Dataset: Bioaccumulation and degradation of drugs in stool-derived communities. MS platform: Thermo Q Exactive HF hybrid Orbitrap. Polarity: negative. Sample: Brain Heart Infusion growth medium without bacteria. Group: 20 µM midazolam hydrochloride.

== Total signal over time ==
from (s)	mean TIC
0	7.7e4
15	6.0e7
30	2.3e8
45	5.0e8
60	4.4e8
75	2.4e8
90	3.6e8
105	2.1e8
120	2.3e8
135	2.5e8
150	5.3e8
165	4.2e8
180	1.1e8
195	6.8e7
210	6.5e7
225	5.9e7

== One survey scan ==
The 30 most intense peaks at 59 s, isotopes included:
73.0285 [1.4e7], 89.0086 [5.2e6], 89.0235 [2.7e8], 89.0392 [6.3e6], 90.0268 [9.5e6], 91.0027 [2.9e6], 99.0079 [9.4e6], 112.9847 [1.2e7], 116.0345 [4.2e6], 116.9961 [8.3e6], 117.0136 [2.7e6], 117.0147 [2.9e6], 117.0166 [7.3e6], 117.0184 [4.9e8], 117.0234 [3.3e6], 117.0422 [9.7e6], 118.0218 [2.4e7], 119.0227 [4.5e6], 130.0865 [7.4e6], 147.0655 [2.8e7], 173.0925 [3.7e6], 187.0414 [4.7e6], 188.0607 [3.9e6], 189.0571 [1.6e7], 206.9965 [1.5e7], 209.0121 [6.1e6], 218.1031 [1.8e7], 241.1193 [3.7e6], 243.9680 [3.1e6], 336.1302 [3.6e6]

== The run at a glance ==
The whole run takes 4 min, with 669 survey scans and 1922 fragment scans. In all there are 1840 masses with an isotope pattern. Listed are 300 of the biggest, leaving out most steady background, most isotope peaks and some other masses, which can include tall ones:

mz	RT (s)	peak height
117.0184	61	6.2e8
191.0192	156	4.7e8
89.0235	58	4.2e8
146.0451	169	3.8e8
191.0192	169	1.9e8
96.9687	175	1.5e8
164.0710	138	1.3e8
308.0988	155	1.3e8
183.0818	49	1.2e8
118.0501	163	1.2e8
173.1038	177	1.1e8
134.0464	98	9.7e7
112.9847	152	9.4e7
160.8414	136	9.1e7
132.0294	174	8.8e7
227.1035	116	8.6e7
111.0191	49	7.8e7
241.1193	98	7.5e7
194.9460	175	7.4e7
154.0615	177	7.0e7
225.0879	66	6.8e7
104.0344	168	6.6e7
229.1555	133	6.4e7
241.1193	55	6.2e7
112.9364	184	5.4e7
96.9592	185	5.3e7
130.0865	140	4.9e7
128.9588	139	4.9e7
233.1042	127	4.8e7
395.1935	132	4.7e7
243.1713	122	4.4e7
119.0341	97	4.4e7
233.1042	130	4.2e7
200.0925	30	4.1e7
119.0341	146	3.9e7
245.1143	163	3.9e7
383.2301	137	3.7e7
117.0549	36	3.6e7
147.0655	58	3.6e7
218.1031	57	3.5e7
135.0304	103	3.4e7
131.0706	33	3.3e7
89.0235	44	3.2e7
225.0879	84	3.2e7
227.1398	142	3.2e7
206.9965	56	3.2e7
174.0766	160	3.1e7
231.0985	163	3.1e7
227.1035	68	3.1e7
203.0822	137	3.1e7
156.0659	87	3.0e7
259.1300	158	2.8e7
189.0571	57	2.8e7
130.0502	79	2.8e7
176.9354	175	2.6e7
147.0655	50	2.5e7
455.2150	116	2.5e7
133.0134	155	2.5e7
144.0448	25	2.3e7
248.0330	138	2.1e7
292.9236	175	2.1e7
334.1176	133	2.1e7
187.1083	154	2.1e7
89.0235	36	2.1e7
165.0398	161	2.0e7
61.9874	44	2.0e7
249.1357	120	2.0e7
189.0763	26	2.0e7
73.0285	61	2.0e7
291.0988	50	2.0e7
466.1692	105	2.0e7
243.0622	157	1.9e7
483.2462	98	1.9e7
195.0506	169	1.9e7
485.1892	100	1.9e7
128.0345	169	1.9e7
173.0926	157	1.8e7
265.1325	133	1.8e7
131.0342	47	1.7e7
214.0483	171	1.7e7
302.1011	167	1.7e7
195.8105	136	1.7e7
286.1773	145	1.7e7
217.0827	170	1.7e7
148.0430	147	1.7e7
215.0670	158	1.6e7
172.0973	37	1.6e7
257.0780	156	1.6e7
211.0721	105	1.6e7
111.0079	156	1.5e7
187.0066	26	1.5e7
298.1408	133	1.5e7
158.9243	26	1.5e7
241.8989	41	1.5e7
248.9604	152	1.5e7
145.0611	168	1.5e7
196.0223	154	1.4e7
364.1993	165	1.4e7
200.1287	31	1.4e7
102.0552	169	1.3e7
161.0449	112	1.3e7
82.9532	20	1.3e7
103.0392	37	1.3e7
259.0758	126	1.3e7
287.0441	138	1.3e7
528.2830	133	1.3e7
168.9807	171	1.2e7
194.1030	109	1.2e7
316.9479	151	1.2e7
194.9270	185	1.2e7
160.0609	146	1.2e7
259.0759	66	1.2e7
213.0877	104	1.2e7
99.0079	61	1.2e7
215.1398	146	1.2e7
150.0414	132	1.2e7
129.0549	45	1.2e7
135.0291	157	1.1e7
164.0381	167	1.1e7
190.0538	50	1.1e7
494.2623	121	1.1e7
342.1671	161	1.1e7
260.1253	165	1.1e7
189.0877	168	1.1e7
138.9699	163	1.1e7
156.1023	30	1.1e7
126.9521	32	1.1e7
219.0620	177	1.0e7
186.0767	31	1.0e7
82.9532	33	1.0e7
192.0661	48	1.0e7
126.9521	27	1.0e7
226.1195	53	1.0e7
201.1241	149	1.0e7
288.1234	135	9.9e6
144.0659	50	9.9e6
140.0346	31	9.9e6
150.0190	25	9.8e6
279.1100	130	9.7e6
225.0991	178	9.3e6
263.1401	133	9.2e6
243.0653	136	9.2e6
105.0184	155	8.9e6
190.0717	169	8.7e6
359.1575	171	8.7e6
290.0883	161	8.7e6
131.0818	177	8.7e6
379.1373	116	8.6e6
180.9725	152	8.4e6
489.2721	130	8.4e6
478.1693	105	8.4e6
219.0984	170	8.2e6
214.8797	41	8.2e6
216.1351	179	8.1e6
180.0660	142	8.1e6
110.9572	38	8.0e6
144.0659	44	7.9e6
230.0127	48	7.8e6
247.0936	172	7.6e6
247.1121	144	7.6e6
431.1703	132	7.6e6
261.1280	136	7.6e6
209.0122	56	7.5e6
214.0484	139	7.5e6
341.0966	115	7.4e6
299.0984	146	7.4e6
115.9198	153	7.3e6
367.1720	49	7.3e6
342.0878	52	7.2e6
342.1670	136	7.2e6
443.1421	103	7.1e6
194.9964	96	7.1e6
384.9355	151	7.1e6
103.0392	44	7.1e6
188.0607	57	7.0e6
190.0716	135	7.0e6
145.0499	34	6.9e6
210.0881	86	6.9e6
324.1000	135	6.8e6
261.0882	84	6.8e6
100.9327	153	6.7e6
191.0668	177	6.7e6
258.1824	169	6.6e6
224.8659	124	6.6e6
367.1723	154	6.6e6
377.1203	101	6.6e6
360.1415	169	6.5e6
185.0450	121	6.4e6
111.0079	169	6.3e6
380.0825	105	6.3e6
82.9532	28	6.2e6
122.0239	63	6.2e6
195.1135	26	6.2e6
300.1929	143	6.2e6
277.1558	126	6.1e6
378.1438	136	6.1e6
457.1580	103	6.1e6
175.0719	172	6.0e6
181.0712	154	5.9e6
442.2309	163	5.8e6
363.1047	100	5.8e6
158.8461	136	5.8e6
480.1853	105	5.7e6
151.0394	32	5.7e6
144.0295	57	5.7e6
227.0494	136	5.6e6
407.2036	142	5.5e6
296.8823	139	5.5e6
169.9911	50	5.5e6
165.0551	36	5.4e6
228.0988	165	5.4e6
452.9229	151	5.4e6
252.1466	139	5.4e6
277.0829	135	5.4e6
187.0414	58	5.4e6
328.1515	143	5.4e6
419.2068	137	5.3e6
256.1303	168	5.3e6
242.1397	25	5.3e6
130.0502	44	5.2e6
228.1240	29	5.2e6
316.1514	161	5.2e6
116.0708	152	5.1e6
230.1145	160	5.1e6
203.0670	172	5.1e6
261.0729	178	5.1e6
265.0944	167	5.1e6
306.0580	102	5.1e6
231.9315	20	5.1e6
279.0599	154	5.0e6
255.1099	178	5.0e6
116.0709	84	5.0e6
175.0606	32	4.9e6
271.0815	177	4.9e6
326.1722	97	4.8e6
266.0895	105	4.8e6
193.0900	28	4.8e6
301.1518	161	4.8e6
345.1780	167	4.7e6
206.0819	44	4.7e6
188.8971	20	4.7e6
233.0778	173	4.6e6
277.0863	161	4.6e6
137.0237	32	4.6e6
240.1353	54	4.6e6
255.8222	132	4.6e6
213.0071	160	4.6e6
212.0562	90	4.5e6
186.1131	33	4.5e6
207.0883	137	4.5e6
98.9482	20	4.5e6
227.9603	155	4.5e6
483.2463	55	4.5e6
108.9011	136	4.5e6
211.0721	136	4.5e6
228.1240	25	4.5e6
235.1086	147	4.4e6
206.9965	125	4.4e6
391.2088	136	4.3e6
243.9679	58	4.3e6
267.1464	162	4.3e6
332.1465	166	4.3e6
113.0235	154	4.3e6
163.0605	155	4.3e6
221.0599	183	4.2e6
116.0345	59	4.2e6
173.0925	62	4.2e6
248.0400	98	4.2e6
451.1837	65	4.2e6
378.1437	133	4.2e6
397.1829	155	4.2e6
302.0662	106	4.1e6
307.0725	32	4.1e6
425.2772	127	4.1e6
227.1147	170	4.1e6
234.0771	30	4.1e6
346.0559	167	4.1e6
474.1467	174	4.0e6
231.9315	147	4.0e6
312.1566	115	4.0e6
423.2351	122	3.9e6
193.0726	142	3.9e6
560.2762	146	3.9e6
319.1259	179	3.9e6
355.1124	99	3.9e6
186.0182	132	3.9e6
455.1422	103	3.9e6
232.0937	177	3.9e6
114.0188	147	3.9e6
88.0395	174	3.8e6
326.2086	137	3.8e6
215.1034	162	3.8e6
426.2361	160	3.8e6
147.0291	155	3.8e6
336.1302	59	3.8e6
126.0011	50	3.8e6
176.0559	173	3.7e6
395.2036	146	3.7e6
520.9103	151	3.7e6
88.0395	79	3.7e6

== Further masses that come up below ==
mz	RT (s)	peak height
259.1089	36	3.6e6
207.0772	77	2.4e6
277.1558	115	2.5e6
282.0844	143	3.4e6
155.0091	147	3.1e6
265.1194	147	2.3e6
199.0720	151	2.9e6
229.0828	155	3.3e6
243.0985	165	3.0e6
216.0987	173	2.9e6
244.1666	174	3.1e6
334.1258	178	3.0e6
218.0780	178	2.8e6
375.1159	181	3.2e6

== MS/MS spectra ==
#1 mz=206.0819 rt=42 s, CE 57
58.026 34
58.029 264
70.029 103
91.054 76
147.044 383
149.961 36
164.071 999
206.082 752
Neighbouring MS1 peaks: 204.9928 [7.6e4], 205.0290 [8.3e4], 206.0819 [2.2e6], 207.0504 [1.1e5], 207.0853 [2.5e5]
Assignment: [M-H]-, C11H13NO3, CC(=O)NC(Cc1ccccc1)C(=O)O, N-acetylphenylalanine [level 2].
Peaks: 58.029 C2H4NO- loss of C9H8O2 | 70.029 C3H4NO- loss of C8H8O2 | 91.054 C7H7- loss of C4H5NO3 | 147.044 C9H7O2- loss of C2H5NO | 164.071 C9H10NO2- loss of C2H2O | 206.082 precursor

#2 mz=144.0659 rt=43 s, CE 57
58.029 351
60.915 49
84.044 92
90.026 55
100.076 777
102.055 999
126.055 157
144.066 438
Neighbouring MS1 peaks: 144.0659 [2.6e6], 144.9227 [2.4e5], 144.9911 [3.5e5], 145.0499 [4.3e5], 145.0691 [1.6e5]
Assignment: [M-H]- of 4-acetamidobutanoate (C6H11NO3); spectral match. N(CCCC(=O)O)=C(C)O.
Peaks: 58.029 C2H4NO- loss of C4H6O2 | 84.044 C4H6NO- loss of C2H4O2 | 100.076 C5H10NO- loss of CO2 | 102.055 C4H8NO2- loss of C2H2O | 126.055 C6H8NO2- loss of H2O | 144.066 precursor

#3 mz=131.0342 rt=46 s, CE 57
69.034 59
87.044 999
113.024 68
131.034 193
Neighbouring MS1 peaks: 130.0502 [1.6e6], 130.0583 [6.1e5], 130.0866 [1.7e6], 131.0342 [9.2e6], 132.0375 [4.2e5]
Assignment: Tentatively Glutaric acid, O=C(O)CCCC(=O)O (C5H8O4, [M-H]-). Estimated probability 0.65.
Chance of each structure for C5H8O4 [M-H]-: Glutaric acid, O=C(O)CCCC(=O)O (0.65) | Methylsuccinic acid, CC(CC(=O)O)C(=O)O (0.04) | 2-hydroxy-2-methyl-3-oxobutanoic acid, CC(=O)C(C)(O)C(=O)O (0.03) | other (0.28)
Peaks: 69.034 C4H5O- loss of CH2O3 | 87.044 C4H7O2- loss of CO2 | 113.024 C5H5O3- loss of H2O | 131.034 precursor

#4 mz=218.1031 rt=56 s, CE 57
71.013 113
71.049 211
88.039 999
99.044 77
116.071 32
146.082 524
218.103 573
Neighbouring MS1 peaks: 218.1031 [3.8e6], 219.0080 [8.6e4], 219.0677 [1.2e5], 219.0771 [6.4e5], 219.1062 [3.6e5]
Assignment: C9H17NO5, seen as [M-H]-. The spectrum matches pantothenic acid, CC(C)(CO)C(O)C(=O)NCCC(=O)O (MSI level 2).
Peaks: 71.013 C3H3O2- loss of C6H13NO3 | 71.049 C4H7O- loss of C5H9NO4 | 88.039 C3H6NO2- loss of C6H10O3 | 99.044 C5H7O2- loss of C4H9NO3 | 116.071 C5H10NO2- loss of C4H6O3 | 146.082 C6H12NO3- loss of C3H4O2 | 218.103 precursor

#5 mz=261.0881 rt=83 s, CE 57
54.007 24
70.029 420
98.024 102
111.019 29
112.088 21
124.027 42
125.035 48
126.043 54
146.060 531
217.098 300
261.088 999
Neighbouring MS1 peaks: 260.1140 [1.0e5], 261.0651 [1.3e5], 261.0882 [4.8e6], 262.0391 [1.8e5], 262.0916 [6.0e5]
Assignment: Tentatively O=C(O)CC1NC(=O)C(Cc2ccccc2)NC1=O or a related isomer (C13H14N2O4, [M-H]-). Estimated probability 0.67.
Peaks: 70.029 C3H4NO- loss of C10H9NO3 | 98.024 C4H4NO2- loss of C9H9NO2 | 111.019 C4H3N2O2- loss of C9H10O2 | 125.035 C5H5N2O2- loss of C8H8O2 | 146.060 C9H8NO- loss of C4H5NO3 | 217.098 C12H13N2O2- loss of CO2 | 261.088 precursor

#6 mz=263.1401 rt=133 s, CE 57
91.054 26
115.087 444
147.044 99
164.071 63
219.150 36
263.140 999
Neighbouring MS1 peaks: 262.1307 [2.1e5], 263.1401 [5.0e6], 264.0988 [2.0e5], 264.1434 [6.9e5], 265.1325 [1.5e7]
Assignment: Putatively Valylphenylalanine (C14H20N2O3, [M-H]-): CC(C)C(N)C(=O)NC(Cc1ccccc1)C(=O)O.
Peaks: 91.054 C7H7- loss of C7H12N2O3 | 115.087 C5H11N2O- loss of C9H8O2 | 147.044 C9H7O2- loss of C5H12N2O | 164.071 C9H10NO2- loss of C5H9NO | 219.150 C13H19N2O- loss of CO2 | 263.140 precursor

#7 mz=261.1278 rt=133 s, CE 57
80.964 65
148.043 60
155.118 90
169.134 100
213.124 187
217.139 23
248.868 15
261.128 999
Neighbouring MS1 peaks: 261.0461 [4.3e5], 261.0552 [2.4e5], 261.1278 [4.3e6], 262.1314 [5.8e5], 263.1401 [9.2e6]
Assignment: Tentatively Leu-met, CSCCC(NC(=O)C(N)CC(C)C)C(=O)O or a related isomer (C11H22N2O3S, [M-H]-). Estimated probability 0.54.
Chance of each structure for C11H22N2O3S [M-H]-: H-Ile-Met-OH, CCC(C)C(N)C(=O)NC(CCSC)C(=O)O (0.18) | Leu-met, CSCCC(NC(=O)C(N)CC(C)C)C(=O)O (0.18) | other (0.64)
Peaks: 80.964 HO3S- loss of C11H20N2 | 148.043 C5H10NO2S- loss of C6H11NO | 155.118 C8H15N2O- loss of C3H6O2S | 169.134 C9H17N2O- loss of C2H4O2S | 213.124 C10H17N2O3- loss of CH4S | 261.128 precursor

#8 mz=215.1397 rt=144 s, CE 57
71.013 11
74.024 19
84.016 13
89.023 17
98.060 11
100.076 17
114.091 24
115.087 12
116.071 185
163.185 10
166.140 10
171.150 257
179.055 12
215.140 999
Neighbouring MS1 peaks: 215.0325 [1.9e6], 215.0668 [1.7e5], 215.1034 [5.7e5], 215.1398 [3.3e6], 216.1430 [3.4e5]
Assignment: Likely Valylvaline, CC(C)C(N)C(=O)NC(C(=O)O)C(C)C or a close isomer (C10H20N2O3, [M-H]-). Estimated probability 0.73.
Peaks: 71.013 C3H3O2- loss of C7H16N2O | 74.024 C2H4NO2- loss of C8H15NO | 89.023 C3H5O3- loss of C7H14N2 | 98.060 C5H8NO- loss of C5H11NO2 | 100.076 C5H10NO- loss of C5H9NO2 | 114.091 C6H12NO- loss of C4H7NO2 | 115.087 C5H11N2O- loss of C5H8O2 | 116.071 C5H10NO2- loss of C5H9NO | 171.150 C9H19N2O- loss of CO2 | 215.140 precursor

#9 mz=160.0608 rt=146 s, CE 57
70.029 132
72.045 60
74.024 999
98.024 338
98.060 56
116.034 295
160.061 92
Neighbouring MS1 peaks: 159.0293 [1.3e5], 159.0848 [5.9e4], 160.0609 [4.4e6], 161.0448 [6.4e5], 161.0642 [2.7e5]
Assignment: C6H11NO4, [M-H]-, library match (level 2). SMILES O=C(C)NC(C(=O)O)C(C)O.
Peaks: 70.029 C3H4NO- loss of C3H6O3 | 72.045 C3H6NO- loss of C3H4O3 | 74.024 C2H4NO2- glycinate | 98.024 C4H4NO2- loss of C2H6O2 | 116.034 C4H6NO3- loss of C2H4O | 160.061 precursor

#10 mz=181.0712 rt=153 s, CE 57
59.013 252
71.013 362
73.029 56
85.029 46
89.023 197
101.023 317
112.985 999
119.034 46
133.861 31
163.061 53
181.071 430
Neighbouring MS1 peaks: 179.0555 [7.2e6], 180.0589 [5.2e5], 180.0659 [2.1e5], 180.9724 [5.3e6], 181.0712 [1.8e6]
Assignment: Likely Mannitol, OCC(O)C(O)C(O)C(O)CO or a close isomer (C6H14O6, [M-H]-). Estimated probability 0.88. The spectrum may be mixed.
Peaks: 59.013 C2H3O2- loss of C4H10O4 | 71.013 C3H3O2- | 73.029 C3H5O2- loss of C3H8O4 | 85.029 C4H5O2- | 89.023 C3H5O3- loss of C3H8O3 | 101.023 C4H5O3- | 119.034 C4H7O4- loss of C2H6O2 | 163.061 C6H11O5- loss of H2O | 181.071 precursor

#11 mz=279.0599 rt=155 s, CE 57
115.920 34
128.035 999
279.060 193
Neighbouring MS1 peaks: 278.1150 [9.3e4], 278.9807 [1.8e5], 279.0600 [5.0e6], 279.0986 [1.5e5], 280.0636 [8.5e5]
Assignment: Tentatively PyroGlu-Glu, O=C(O)CCC(NC(=O)C1CCC(=O)N1)C(=O)O or a related isomer (C10H14N2O6, [M+Na-2H]-). Another ion of the same compound would help confirm this. Estimated probability 0.65.
Peaks: 128.035 C5H6NO3- loss of C5H6NNaO3 | 279.060 precursor

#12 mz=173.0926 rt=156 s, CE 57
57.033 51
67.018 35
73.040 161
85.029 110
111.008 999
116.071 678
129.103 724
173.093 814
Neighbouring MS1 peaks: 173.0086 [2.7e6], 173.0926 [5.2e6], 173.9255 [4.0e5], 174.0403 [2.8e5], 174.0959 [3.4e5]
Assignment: Tentatively Gly-Val, CC(C)C(NC(=O)CN)C(=O)O or a related isomer (C7H14N2O3, [M-H]-). Estimated probability 0.69. Likely class: Carboxylic acids and derivatives.
Peaks: 57.033 C3H5O- loss of C4H8N2O2 | 73.040 C2H5N2O- loss of C5H8O2 | 85.029 C4H5O2- loss of C3H8N2O | 116.071 C5H10NO2- loss of C2H3NO | 129.103 C6H13N2O- loss of CO2 | 173.093 precursor

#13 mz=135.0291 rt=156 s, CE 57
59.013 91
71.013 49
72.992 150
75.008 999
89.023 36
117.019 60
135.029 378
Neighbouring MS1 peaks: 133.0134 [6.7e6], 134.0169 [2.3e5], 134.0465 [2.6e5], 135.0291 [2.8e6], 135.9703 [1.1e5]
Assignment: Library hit: Threonic acid; C4H8O5; [M-H]-; O=C(O)C(O)C(O)CO. Stereochemistry is not determined.
Peaks: 59.013 C2H3O2- acetate or sugar cross-ring ion | 71.013 C3H3O2- loss of CH2O2 + H2O | 72.992 C2HO3- loss of C2H6O2 | 75.008 C2H3O3- loss of C2H4O2 | 89.023 C3H5O3- loss of CH2O2 | 117.019 C4H5O4- loss of H2O | 135.029 precursor

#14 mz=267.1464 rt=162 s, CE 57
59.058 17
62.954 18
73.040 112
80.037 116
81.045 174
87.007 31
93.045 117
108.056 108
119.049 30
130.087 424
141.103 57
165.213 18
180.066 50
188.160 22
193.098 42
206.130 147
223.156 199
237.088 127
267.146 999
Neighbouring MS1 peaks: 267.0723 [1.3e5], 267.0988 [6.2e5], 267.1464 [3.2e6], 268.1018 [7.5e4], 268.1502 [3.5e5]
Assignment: Tentatively Histidinyl-Leucine, CC(C)CC(NC(=O)C(N)Cc1c[nH]cn1)C(=O)O or a related isomer (C12H20N4O3, [M-H]-). Estimated probability 0.58. Likely class: Carboxylic acids and derivatives.
Chance of each structure for C12H20N4O3 [M-H]-: Histidinyl-Leucine, CC(C)CC(NC(=O)C(N)Cc1c[nH]cn1)C(=O)O (0.26) | Histidinyl-Isoleucine, CCC(C)C(NC(=O)C(N)Cc1c[nH]cn1)C(=O)O (0.16) | other (0.58)
Peaks: 73.040 C2H5N2O- loss of C10H14N2O2 | 81.045 C4H5N2- loss of C8H14N2O3 | 87.007 C3H3O3- loss of C9H16N4 | 93.045 C5H5N2- loss of C7H14N2O3 | 108.056 C5H6N3- loss of C7H13NO3 | 119.049 C8H7O- loss of C4H12N4O2 | 130.087 C6H12NO2- loss of C6H7N3O | 141.103 C7H13N2O- loss of C5H6N2O2 | 180.066 C9H10NO3- loss of C3H9N3 | 193.098 C10H13N2O2- loss of C2H6N2O | 206.130 C11H16N3O- loss of CH3NO2 | 223.156 C11H19N4O- loss of CO2 | 267.146 precursor

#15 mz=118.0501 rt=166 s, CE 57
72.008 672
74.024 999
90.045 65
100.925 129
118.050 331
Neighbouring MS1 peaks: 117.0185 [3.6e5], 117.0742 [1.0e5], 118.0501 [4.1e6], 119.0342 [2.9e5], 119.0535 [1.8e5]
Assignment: Best structure, with high confidence: threonine, CC(O)C(N)C(=O)O (C4H9NO3, [M-H]-). Estimated probability 0.93.
Chance of each structure for C4H9NO3 [M-H]-: threonine, CC(O)C(N)C(=O)O (0.93) | other (0.07)
Peaks: 72.008 C2H2NO2- loss of C2H6O | 74.024 C2H4NO2- glycinate | 118.050 precursor

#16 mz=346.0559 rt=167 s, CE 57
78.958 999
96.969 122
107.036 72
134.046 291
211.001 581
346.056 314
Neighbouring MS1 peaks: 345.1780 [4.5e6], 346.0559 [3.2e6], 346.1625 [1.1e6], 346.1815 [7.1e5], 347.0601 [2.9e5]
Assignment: Putatively 3'-AMP (C10H14N5O7P, [M-H]-): Nc1ncnc2c1ncn2C1OC(CO)C(OP(=O)(O)O)C1O.
Peaks: 78.958 O3P- metaphosphate | 96.969 H2O4P- dihydrogen phosphate | 346.056 precursor

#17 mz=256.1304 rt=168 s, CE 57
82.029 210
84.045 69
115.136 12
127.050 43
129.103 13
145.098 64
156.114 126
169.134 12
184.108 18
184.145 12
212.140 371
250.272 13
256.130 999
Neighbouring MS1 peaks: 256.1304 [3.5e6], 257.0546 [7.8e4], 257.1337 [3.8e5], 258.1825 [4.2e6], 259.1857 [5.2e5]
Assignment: Likely PyroGlu-Lys, NCCCCC(NC(=O)C1CCC(=O)N1)C(=O)O or a close isomer (C11H19N3O4, [M-H]-). Estimated probability 0.70.
Peaks: 82.029 C4H4NO- loss of C7H14N2O3 | 84.045 C4H6NO- loss of C7H12N2O3 | 127.050 C5H7N2O2- loss of C6H11NO2 | 145.098 C6H13N2O2- loss of C5H5NO2 | 156.114 C7H14N3O- loss of C4H4O3 | 184.108 C8H14N3O2- loss of C3H4O2 | 212.140 C10H18N3O2- loss of CO2 | 256.130 precursor

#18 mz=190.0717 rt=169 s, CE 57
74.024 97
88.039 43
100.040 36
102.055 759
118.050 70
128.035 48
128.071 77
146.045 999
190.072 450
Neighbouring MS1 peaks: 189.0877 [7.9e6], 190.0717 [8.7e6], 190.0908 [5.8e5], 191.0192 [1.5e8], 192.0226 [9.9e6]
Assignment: Tentatively N-lactoylthreonine, CC(O)C(=O)NC(C(=O)O)C(C)O (C7H13NO5, [M-H]-). Estimated probability 0.65.
Chance of each structure for C7H13NO5 [M-H]-: N-lactoylthreonine, CC(O)C(=O)NC(C(=O)O)C(C)O (0.65) | other (0.35)
Peaks: 74.024 C2H4NO2- loss of C5H8O3 | 88.039 C3H6NO2- loss of C4H6O3 | 102.055 C4H8NO2- loss of C3H4O3 | 118.050 C4H8NO3- loss of C3H4O2 | 128.035 C5H6NO3- loss of C2H6O2 | 128.071 C6H10NO2- loss of CH2O3 | 146.045 C5H8NO4- loss of C2H4O | 190.072 precursor

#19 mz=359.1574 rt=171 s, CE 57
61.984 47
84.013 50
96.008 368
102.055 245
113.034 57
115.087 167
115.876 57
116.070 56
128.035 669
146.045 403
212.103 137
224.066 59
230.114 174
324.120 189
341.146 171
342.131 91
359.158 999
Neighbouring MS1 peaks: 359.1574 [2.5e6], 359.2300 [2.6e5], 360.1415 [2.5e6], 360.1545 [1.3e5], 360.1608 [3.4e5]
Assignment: Tentatively Val-Asn-Glu, CC(C)C(N)C(=O)NC(CC(N)=O)C(=O)NC(CCC(=O)O)C(=O)O or a related isomer (C14H24N4O7, [M-H]-). Estimated probability 0.54. Likely class: Polypeptides.
Peaks: 96.008 C4H2NO2- | 102.055 C4H8NO2- | 113.034 C4H5N2O2- | 115.087 C5H11N2O- | 116.070 C5H10NO2- | 128.035 C5H6NO3- | 146.045 C5H8NO4- | 212.103 C9H14N3O3- loss of C5H9NO4 | 224.066 C9H10N3O4- loss of C5H13NO3 | 324.120 C14H18N3O6- loss of H2O + NH3 | 341.146 C14H21N4O6- loss of H2O | 342.131 C14H20N3O7- loss of NH3 | 359.158 precursor

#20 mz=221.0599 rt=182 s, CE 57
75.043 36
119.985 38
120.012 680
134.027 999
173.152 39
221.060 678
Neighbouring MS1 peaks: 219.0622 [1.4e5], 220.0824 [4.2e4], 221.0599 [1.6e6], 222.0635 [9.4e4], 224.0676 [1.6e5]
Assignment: Best structure, with high confidence: Cystathionine, NC(CCSCC(N)C(=O)O)C(=O)O (C7H14N2O4S, [M-H]-). Estimated probability 0.96. Likely class: Carboxylic acids and derivatives.
Chance of each structure for C7H14N2O4S [M-H]-: Cystathionine, NC(CCSCC(N)C(=O)O)C(=O)O (0.96) | other (0.04)
Peaks: 120.012 C3H6NO2S- loss of C4H7NO2 | 134.027 C4H8NO2S- loss of C3H5NO2 | 221.060 precursor

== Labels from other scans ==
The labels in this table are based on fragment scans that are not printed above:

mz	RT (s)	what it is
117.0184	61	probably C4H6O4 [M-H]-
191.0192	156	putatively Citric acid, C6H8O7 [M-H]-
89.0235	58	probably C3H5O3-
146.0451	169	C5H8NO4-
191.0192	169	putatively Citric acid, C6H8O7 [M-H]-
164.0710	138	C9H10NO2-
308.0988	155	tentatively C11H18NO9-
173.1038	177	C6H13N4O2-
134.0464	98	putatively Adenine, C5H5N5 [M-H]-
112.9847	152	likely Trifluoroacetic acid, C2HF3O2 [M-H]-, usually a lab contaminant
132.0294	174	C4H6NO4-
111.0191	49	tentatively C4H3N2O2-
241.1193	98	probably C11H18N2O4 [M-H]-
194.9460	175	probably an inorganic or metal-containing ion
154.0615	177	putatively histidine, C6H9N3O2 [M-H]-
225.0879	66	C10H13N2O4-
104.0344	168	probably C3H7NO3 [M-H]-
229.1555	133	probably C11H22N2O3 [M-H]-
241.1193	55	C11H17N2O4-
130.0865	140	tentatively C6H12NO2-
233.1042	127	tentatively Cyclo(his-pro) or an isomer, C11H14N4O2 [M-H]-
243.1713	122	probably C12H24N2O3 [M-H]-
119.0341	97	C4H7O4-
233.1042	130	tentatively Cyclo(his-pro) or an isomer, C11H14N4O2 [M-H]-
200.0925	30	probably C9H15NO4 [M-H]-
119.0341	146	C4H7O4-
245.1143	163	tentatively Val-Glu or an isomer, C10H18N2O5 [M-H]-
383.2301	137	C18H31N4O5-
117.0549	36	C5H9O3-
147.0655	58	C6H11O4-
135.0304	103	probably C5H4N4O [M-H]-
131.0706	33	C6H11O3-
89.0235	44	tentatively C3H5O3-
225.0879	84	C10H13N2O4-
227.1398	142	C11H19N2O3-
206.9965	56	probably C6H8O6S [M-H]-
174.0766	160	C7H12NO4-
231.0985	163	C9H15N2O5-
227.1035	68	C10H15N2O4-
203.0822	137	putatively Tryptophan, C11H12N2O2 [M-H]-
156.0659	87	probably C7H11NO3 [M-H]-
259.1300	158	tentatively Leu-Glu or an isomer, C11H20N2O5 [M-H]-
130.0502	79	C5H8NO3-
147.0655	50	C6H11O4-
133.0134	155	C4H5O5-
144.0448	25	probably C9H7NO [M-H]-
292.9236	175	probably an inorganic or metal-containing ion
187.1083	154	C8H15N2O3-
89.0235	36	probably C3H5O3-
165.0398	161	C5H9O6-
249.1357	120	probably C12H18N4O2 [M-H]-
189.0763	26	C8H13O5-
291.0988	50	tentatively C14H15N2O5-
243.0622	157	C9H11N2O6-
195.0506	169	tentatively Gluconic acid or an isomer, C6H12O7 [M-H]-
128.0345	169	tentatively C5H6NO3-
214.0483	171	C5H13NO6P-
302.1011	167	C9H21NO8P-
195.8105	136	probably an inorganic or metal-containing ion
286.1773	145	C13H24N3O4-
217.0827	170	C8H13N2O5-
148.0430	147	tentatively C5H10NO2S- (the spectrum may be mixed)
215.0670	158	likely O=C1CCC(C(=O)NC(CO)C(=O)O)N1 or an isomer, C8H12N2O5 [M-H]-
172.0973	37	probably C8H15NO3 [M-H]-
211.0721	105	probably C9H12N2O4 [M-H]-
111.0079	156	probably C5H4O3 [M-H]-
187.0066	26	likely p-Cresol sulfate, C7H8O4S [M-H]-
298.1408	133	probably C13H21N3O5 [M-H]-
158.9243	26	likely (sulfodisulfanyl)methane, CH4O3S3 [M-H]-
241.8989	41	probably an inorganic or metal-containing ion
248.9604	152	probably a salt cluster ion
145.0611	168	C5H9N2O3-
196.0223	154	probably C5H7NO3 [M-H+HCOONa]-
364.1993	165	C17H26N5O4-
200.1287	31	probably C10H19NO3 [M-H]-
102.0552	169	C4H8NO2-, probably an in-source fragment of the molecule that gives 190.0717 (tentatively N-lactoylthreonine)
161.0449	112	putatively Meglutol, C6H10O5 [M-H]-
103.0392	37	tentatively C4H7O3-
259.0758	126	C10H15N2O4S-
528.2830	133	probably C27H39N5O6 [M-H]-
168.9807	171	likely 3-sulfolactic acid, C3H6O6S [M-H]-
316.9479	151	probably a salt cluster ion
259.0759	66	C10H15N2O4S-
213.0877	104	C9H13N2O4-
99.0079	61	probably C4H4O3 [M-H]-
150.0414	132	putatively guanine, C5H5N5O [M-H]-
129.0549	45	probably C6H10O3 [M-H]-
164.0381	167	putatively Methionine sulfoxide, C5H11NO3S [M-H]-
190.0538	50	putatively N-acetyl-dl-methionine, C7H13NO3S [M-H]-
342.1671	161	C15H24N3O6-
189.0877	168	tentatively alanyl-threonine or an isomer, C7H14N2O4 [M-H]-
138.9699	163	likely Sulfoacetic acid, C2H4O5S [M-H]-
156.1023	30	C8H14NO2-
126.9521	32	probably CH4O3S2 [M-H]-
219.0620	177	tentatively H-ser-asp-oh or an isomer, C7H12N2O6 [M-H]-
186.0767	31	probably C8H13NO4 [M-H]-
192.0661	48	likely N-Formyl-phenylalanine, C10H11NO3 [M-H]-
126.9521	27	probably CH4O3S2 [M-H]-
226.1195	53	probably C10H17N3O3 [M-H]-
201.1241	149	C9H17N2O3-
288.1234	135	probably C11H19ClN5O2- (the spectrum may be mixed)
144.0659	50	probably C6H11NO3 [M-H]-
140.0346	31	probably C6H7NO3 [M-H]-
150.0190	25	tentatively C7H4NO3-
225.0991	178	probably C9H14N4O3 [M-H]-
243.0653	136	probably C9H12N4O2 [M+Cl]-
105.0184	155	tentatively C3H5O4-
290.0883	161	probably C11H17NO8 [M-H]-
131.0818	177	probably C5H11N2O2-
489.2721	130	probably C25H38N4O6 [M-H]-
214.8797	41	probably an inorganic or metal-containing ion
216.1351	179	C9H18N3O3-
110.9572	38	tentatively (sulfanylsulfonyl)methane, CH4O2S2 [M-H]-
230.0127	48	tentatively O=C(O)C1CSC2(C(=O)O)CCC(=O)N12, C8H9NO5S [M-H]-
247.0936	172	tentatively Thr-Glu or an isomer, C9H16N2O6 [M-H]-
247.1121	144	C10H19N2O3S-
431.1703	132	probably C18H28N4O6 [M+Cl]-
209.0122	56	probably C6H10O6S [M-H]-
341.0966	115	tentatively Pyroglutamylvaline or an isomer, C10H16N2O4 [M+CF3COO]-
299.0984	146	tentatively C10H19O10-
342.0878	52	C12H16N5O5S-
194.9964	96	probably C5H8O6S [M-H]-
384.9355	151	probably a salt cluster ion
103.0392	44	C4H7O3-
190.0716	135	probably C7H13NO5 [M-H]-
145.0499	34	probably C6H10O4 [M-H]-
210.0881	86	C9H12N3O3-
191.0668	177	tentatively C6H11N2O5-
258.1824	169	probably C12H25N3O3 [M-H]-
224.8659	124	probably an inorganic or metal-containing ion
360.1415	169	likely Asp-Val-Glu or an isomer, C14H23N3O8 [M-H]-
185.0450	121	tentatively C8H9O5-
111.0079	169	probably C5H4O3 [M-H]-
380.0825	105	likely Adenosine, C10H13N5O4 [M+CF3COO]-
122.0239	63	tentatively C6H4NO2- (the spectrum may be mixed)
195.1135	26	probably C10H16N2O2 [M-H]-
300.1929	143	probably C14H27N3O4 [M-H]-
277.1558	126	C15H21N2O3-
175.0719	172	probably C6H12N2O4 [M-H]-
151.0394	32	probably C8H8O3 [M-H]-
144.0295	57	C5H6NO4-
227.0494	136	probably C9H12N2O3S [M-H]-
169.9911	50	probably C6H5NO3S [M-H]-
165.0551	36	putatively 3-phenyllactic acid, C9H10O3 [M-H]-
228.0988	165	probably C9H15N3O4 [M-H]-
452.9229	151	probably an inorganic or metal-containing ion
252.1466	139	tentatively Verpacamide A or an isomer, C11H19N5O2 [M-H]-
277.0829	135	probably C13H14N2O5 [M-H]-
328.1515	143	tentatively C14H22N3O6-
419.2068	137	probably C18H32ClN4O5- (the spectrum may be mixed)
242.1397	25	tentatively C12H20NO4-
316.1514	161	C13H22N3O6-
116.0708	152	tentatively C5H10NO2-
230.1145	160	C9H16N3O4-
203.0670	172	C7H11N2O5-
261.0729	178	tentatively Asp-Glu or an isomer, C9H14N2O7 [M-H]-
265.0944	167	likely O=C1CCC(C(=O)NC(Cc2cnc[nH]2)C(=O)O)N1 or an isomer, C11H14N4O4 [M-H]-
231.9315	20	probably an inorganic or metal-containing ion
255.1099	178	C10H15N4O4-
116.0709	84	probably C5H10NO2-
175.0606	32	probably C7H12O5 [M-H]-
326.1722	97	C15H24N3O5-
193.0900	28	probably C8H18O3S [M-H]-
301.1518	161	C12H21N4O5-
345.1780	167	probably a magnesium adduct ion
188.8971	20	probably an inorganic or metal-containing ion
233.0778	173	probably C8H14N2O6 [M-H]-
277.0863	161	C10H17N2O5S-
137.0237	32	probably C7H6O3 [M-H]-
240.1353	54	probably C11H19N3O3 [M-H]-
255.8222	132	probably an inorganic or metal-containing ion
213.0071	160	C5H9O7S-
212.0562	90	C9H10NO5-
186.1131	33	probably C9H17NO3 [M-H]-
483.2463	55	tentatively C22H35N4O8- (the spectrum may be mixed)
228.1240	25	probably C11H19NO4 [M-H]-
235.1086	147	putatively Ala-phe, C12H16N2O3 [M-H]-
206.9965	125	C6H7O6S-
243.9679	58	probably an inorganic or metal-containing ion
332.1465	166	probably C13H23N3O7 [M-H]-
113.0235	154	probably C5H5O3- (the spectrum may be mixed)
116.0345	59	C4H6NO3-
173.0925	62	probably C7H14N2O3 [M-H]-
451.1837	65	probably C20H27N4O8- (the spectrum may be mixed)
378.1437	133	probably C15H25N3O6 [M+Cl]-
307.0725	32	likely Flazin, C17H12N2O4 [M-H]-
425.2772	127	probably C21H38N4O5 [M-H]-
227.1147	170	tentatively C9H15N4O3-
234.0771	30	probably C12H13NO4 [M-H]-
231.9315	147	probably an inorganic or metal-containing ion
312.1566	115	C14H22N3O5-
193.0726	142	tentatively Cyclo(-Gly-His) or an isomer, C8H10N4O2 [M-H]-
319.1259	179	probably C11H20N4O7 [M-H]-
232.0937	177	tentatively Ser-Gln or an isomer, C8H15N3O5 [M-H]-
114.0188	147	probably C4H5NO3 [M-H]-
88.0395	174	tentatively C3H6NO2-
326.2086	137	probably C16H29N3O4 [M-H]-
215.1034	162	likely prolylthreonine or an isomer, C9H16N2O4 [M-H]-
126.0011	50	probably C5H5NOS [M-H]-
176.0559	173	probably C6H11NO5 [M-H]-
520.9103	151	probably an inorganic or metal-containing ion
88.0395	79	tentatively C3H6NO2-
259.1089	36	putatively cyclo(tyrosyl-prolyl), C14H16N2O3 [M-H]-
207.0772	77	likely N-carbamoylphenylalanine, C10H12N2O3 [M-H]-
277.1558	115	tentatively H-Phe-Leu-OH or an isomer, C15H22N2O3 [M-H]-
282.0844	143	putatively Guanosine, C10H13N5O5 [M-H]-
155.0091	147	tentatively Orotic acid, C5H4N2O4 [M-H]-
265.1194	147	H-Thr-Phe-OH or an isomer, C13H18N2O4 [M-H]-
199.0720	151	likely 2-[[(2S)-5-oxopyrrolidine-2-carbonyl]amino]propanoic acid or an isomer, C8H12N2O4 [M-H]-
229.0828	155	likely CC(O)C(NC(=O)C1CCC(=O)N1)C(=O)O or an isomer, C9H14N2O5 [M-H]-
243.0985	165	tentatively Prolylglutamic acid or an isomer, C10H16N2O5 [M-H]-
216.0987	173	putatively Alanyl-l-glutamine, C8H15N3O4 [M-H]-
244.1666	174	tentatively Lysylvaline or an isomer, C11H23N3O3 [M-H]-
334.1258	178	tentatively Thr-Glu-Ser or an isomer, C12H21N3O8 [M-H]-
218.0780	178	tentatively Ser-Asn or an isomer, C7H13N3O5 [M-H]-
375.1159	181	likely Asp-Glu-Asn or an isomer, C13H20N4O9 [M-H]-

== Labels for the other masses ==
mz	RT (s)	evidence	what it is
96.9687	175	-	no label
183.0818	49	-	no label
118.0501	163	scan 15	threonine, C4H9NO3 [M-H]-
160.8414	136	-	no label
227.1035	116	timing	probably [M-H]- of the molecule that gives 341.0966 (tentatively Pyroglutamylvaline or an isomer)
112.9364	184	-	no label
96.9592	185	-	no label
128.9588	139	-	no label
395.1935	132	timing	probably [M-H]- of the molecule that gives 431.1703 (C18H28N4O6)
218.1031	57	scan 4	putatively pantothenic acid, C9H17NO5 [M-H]-
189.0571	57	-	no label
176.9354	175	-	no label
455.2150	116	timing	probably [2M-H]- of the molecule that gives 341.0966 (tentatively Pyroglutamylvaline or an isomer)
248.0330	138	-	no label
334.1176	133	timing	probably [M+Cl]- of the molecule that gives 298.1408 (C13H21N3O5)
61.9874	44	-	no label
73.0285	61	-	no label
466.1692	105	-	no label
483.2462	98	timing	probably [2M-H]- of the molecule that gives 241.1193 (C11H18N2O4)
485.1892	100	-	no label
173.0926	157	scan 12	tentatively Gly-Val or an isomer, C7H14N2O3 [M-H]-
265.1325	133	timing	probably [M+Cl]- of the molecule that gives 229.1555 (C11H22N2O3)
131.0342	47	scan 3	tentatively Glutaric acid, C5H8O4 [M-H]-
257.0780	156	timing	probably [M-H]- of the molecule that gives 279.0599 (tentatively PyroGlu-Glu or an isomer)
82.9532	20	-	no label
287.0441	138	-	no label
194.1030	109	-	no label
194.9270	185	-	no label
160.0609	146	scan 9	putatively CC(=O)NC(C(=O)O)C(C)O, C6H11NO4 [M-H]-
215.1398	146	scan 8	likely Valylvaline or an isomer, C10H20N2O3 [M-H]-
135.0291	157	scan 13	putatively Threonic acid, C4H8O5 [M-H]-
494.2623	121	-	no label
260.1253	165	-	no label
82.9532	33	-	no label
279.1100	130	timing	probably [M+HCOO]- of the molecule that gives 233.1042 (tentatively Cyclo(his-pro) or an isomer)
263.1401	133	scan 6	putatively Valylphenylalanine, C14H20N2O3 [M-H]-
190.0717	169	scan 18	tentatively N-lactoylthreonine, C7H13NO5 [M-H]-
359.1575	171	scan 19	tentatively Val-Asn-Glu or an isomer, C14H24N4O7 [M-H]-
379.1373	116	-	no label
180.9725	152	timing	probably [M-H+HCOONa]- of the molecule that gives 112.9847 (likely Trifluoroacetic acid), usually a lab contaminant
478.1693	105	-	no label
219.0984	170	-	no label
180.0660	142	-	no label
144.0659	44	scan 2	putatively 4-acetamidobutanoate, C6H11NO3 [M-H]-
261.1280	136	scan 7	tentatively Leu-met or an isomer, C11H22N2O3S [M-H]-
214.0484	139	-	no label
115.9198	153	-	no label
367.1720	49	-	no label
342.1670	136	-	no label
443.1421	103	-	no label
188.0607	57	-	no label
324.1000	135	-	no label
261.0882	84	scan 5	tentatively O=C(O)CC1NC(=O)C(Cc2ccccc2)NC1=O or an isomer, C13H14N2O4 [M-H]-
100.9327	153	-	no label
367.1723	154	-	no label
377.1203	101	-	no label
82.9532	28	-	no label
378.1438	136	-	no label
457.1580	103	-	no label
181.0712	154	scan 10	likely Mannitol or an isomer, C6H14O6 [M-H]- (the spectrum may be mixed)
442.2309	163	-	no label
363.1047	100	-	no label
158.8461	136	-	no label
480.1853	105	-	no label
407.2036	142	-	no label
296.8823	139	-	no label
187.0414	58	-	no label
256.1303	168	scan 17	likely PyroGlu-Lys or an isomer, C11H19N3O4 [M-H]-
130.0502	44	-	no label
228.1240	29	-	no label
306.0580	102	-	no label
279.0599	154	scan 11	tentatively PyroGlu-Glu or an isomer, C10H14N2O6 [M+Na-2H]-
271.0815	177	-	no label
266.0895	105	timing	probably [M-H]- of the molecule that gives 380.0825 (likely Adenosine)
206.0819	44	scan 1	putatively N-acetylphenylalanine, C11H13NO3 [M-H]-
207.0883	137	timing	probably [M-H]- of the molecule that gives 243.0653 (C9H12N4O2)
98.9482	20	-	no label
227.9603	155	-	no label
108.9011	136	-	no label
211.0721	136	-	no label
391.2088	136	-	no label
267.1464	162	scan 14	tentatively Histidinyl-Leucine or an isomer, C12H20N4O3 [M-H]-
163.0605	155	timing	probably [M-H-H2O]- of the molecule that gives 181.0712 (likely Mannitol or an isomer)
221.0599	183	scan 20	Cystathionine, C7H14N2O4S [M-H]-
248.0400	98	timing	probably [M+CF3COO]- of the molecule that gives 134.0464 (putatively Adenine)
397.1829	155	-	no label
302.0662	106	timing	probably [M+Cl]- of the molecule that gives 380.0825 (likely Adenosine)
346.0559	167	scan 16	putatively 3'-AMP, C10H14N5O7P [M-H]-
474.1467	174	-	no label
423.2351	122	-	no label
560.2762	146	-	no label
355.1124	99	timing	probably [M+CF3COO]- of the molecule that gives 241.1193 (C11H18N2O4)
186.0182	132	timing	probably [M+Cl]- of the molecule that gives 150.0414 (putatively guanine)
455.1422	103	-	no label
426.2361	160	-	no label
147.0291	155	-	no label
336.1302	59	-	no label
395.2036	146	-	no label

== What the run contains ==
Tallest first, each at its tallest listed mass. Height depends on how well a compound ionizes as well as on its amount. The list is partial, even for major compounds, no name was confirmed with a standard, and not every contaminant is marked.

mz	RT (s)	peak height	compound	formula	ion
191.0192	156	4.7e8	putatively Citric acid	C6H8O7	[M-H]-
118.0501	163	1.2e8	threonine	C4H9NO3	[M-H]-
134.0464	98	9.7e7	putatively Adenine	C5H5N5	[M-H]-
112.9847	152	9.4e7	likely Trifluoroacetic acid, usually a lab contaminant	C2HF3O2	[M-H]-
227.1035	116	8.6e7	tentatively Pyroglutamylvaline or an isomer	C10H16N2O4	probably [M-H]-
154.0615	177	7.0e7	putatively histidine	C6H9N3O2	[M-H]-
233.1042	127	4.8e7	tentatively Cyclo(his-pro) or an isomer	C11H14N4O2	[M-H]-
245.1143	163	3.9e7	tentatively Val-Glu or an isomer	C10H18N2O5	[M-H]-
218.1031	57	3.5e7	putatively pantothenic acid	C9H17NO5	[M-H]-
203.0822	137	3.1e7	putatively Tryptophan	C11H12N2O2	[M-H]-
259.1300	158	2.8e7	tentatively Leu-Glu or an isomer	C11H20N2O5	[M-H]-
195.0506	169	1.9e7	tentatively Gluconic acid or an isomer	C6H12O7	[M-H]-
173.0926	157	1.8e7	tentatively Gly-Val or an isomer	C7H14N2O3	[M-H]-
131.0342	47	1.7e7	tentatively Glutaric acid	C5H8O4	[M-H]-
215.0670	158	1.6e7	likely O=C1CCC(C(=O)NC(CO)C(=O)O)N1 or an isomer	C8H12N2O5	[M-H]-
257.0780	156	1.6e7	tentatively PyroGlu-Glu or an isomer	C10H14N2O6	probably [M-H]-
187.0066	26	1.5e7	likely p-Cresol sulfate	C7H8O4S	[M-H]-
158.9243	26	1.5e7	likely (sulfodisulfanyl)methane	CH4O3S3	[M-H]-
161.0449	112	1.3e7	putatively Meglutol	C6H10O5	[M-H]-
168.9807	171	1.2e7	likely 3-sulfolactic acid	C3H6O6S	[M-H]-
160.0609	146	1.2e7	putatively CC(=O)NC(C(=O)O)C(C)O	C6H11NO4	[M-H]-
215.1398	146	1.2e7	likely Valylvaline or an isomer	C10H20N2O3	[M-H]-
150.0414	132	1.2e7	putatively guanine	C5H5N5O	[M-H]-
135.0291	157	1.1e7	putatively Threonic acid	C4H8O5	[M-H]-
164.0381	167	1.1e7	putatively Methionine sulfoxide	C5H11NO3S	[M-H]-
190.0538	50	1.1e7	putatively N-acetyl-dl-methionine	C7H13NO3S	[M-H]-
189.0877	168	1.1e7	tentatively alanyl-threonine or an isomer	C7H14N2O4	[M-H]-
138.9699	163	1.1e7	likely Sulfoacetic acid	C2H4O5S	[M-H]-
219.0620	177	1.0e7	tentatively H-ser-asp-oh or an isomer	C7H12N2O6	[M-H]-
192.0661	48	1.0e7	likely N-Formyl-phenylalanine	C10H11NO3	[M-H]-
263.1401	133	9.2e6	putatively Valylphenylalanine	C14H20N2O3	[M-H]-
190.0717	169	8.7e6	tentatively N-lactoylthreonine	C7H13NO5	[M-H]-
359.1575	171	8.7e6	tentatively Val-Asn-Glu or an isomer	C14H24N4O7	[M-H]-
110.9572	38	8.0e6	tentatively (sulfanylsulfonyl)methane	CH4O2S2	[M-H]-
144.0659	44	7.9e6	putatively 4-acetamidobutanoate	C6H11NO3	[M-H]-
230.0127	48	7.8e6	tentatively O=C(O)C1CSC2(C(=O)O)CCC(=O)N12	C8H9NO5S	[M-H]-
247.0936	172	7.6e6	tentatively Thr-Glu or an isomer	C9H16N2O6	[M-H]-
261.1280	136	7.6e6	tentatively Leu-met or an isomer	C11H22N2O3S	[M-H]-
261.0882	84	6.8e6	tentatively O=C(O)CC1NC(=O)C(Cc2ccccc2)NC1=O or an isomer	C13H14N2O4	[M-H]-
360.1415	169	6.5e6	likely Asp-Val-Glu or an isomer	C14H23N3O8	[M-H]-
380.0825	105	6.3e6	likely Adenosine	C10H13N5O4	[M+CF3COO]-
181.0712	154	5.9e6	likely Mannitol or an isomer (the spectrum may be mixed)	C6H14O6	[M-H]-
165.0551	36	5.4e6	putatively 3-phenyllactic acid	C9H10O3	[M-H]-
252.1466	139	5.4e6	tentatively Verpacamide A or an isomer	C11H19N5O2	[M-H]-
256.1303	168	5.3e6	likely PyroGlu-Lys or an isomer	C11H19N3O4	[M-H]-
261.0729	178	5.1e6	tentatively Asp-Glu or an isomer	C9H14N2O7	[M-H]-
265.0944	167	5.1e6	likely O=C1CCC(C(=O)NC(Cc2cnc[nH]2)C(=O)O)N1 or an isomer	C11H14N4O4	[M-H]-
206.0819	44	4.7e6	putatively N-acetylphenylalanine	C11H13NO3	[M-H]-
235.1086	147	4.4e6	putatively Ala-phe	C12H16N2O3	[M-H]-
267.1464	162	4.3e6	tentatively Histidinyl-Leucine or an isomer	C12H20N4O3	[M-H]-
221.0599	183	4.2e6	Cystathionine	C7H14N2O4S	[M-H]-
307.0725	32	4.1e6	likely Flazin	C17H12N2O4	[M-H]-
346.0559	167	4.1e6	putatively 3'-AMP	C10H14N5O7P	[M-H]-
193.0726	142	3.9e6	tentatively Cyclo(-Gly-His) or an isomer	C8H10N4O2	[M-H]-
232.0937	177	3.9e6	tentatively Ser-Gln or an isomer	C8H15N3O5	[M-H]-
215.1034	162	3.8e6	likely prolylthreonine or an isomer	C9H16N2O4	[M-H]-
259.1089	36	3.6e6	putatively cyclo(tyrosyl-prolyl)	C14H16N2O3	[M-H]-
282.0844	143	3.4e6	putatively Guanosine	C10H13N5O5	[M-H]-
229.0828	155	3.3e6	likely CC(O)C(NC(=O)C1CCC(=O)N1)C(=O)O or an isomer	C9H14N2O5	[M-H]-
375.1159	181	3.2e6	likely Asp-Glu-Asn or an isomer	C13H20N4O9	[M-H]-
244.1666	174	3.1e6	tentatively Lysylvaline or an isomer	C11H23N3O3	[M-H]-
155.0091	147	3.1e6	tentatively Orotic acid	C5H4N2O4	[M-H]-
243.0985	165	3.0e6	tentatively Prolylglutamic acid or an isomer	C10H16N2O5	[M-H]-
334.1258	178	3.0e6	tentatively Thr-Glu-Ser or an isomer	C12H21N3O8	[M-H]-
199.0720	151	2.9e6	likely 2-[[(2S)-5-oxopyrrolidine-2-carbonyl]amino]propanoic acid or an isomer	C8H12N2O4	[M-H]-
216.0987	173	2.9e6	putatively Alanyl-l-glutamine	C8H15N3O4	[M-H]-
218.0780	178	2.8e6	tentatively Ser-Asn or an isomer	C7H13N3O5	[M-H]-
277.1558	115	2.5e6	tentatively H-Phe-Leu-OH or an isomer	C15H22N2O3	[M-H]-
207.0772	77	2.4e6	likely N-carbamoylphenylalanine	C10H12N2O3	[M-H]-
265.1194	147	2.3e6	H-Thr-Phe-OH or an isomer	C13H18N2O4	[M-H]-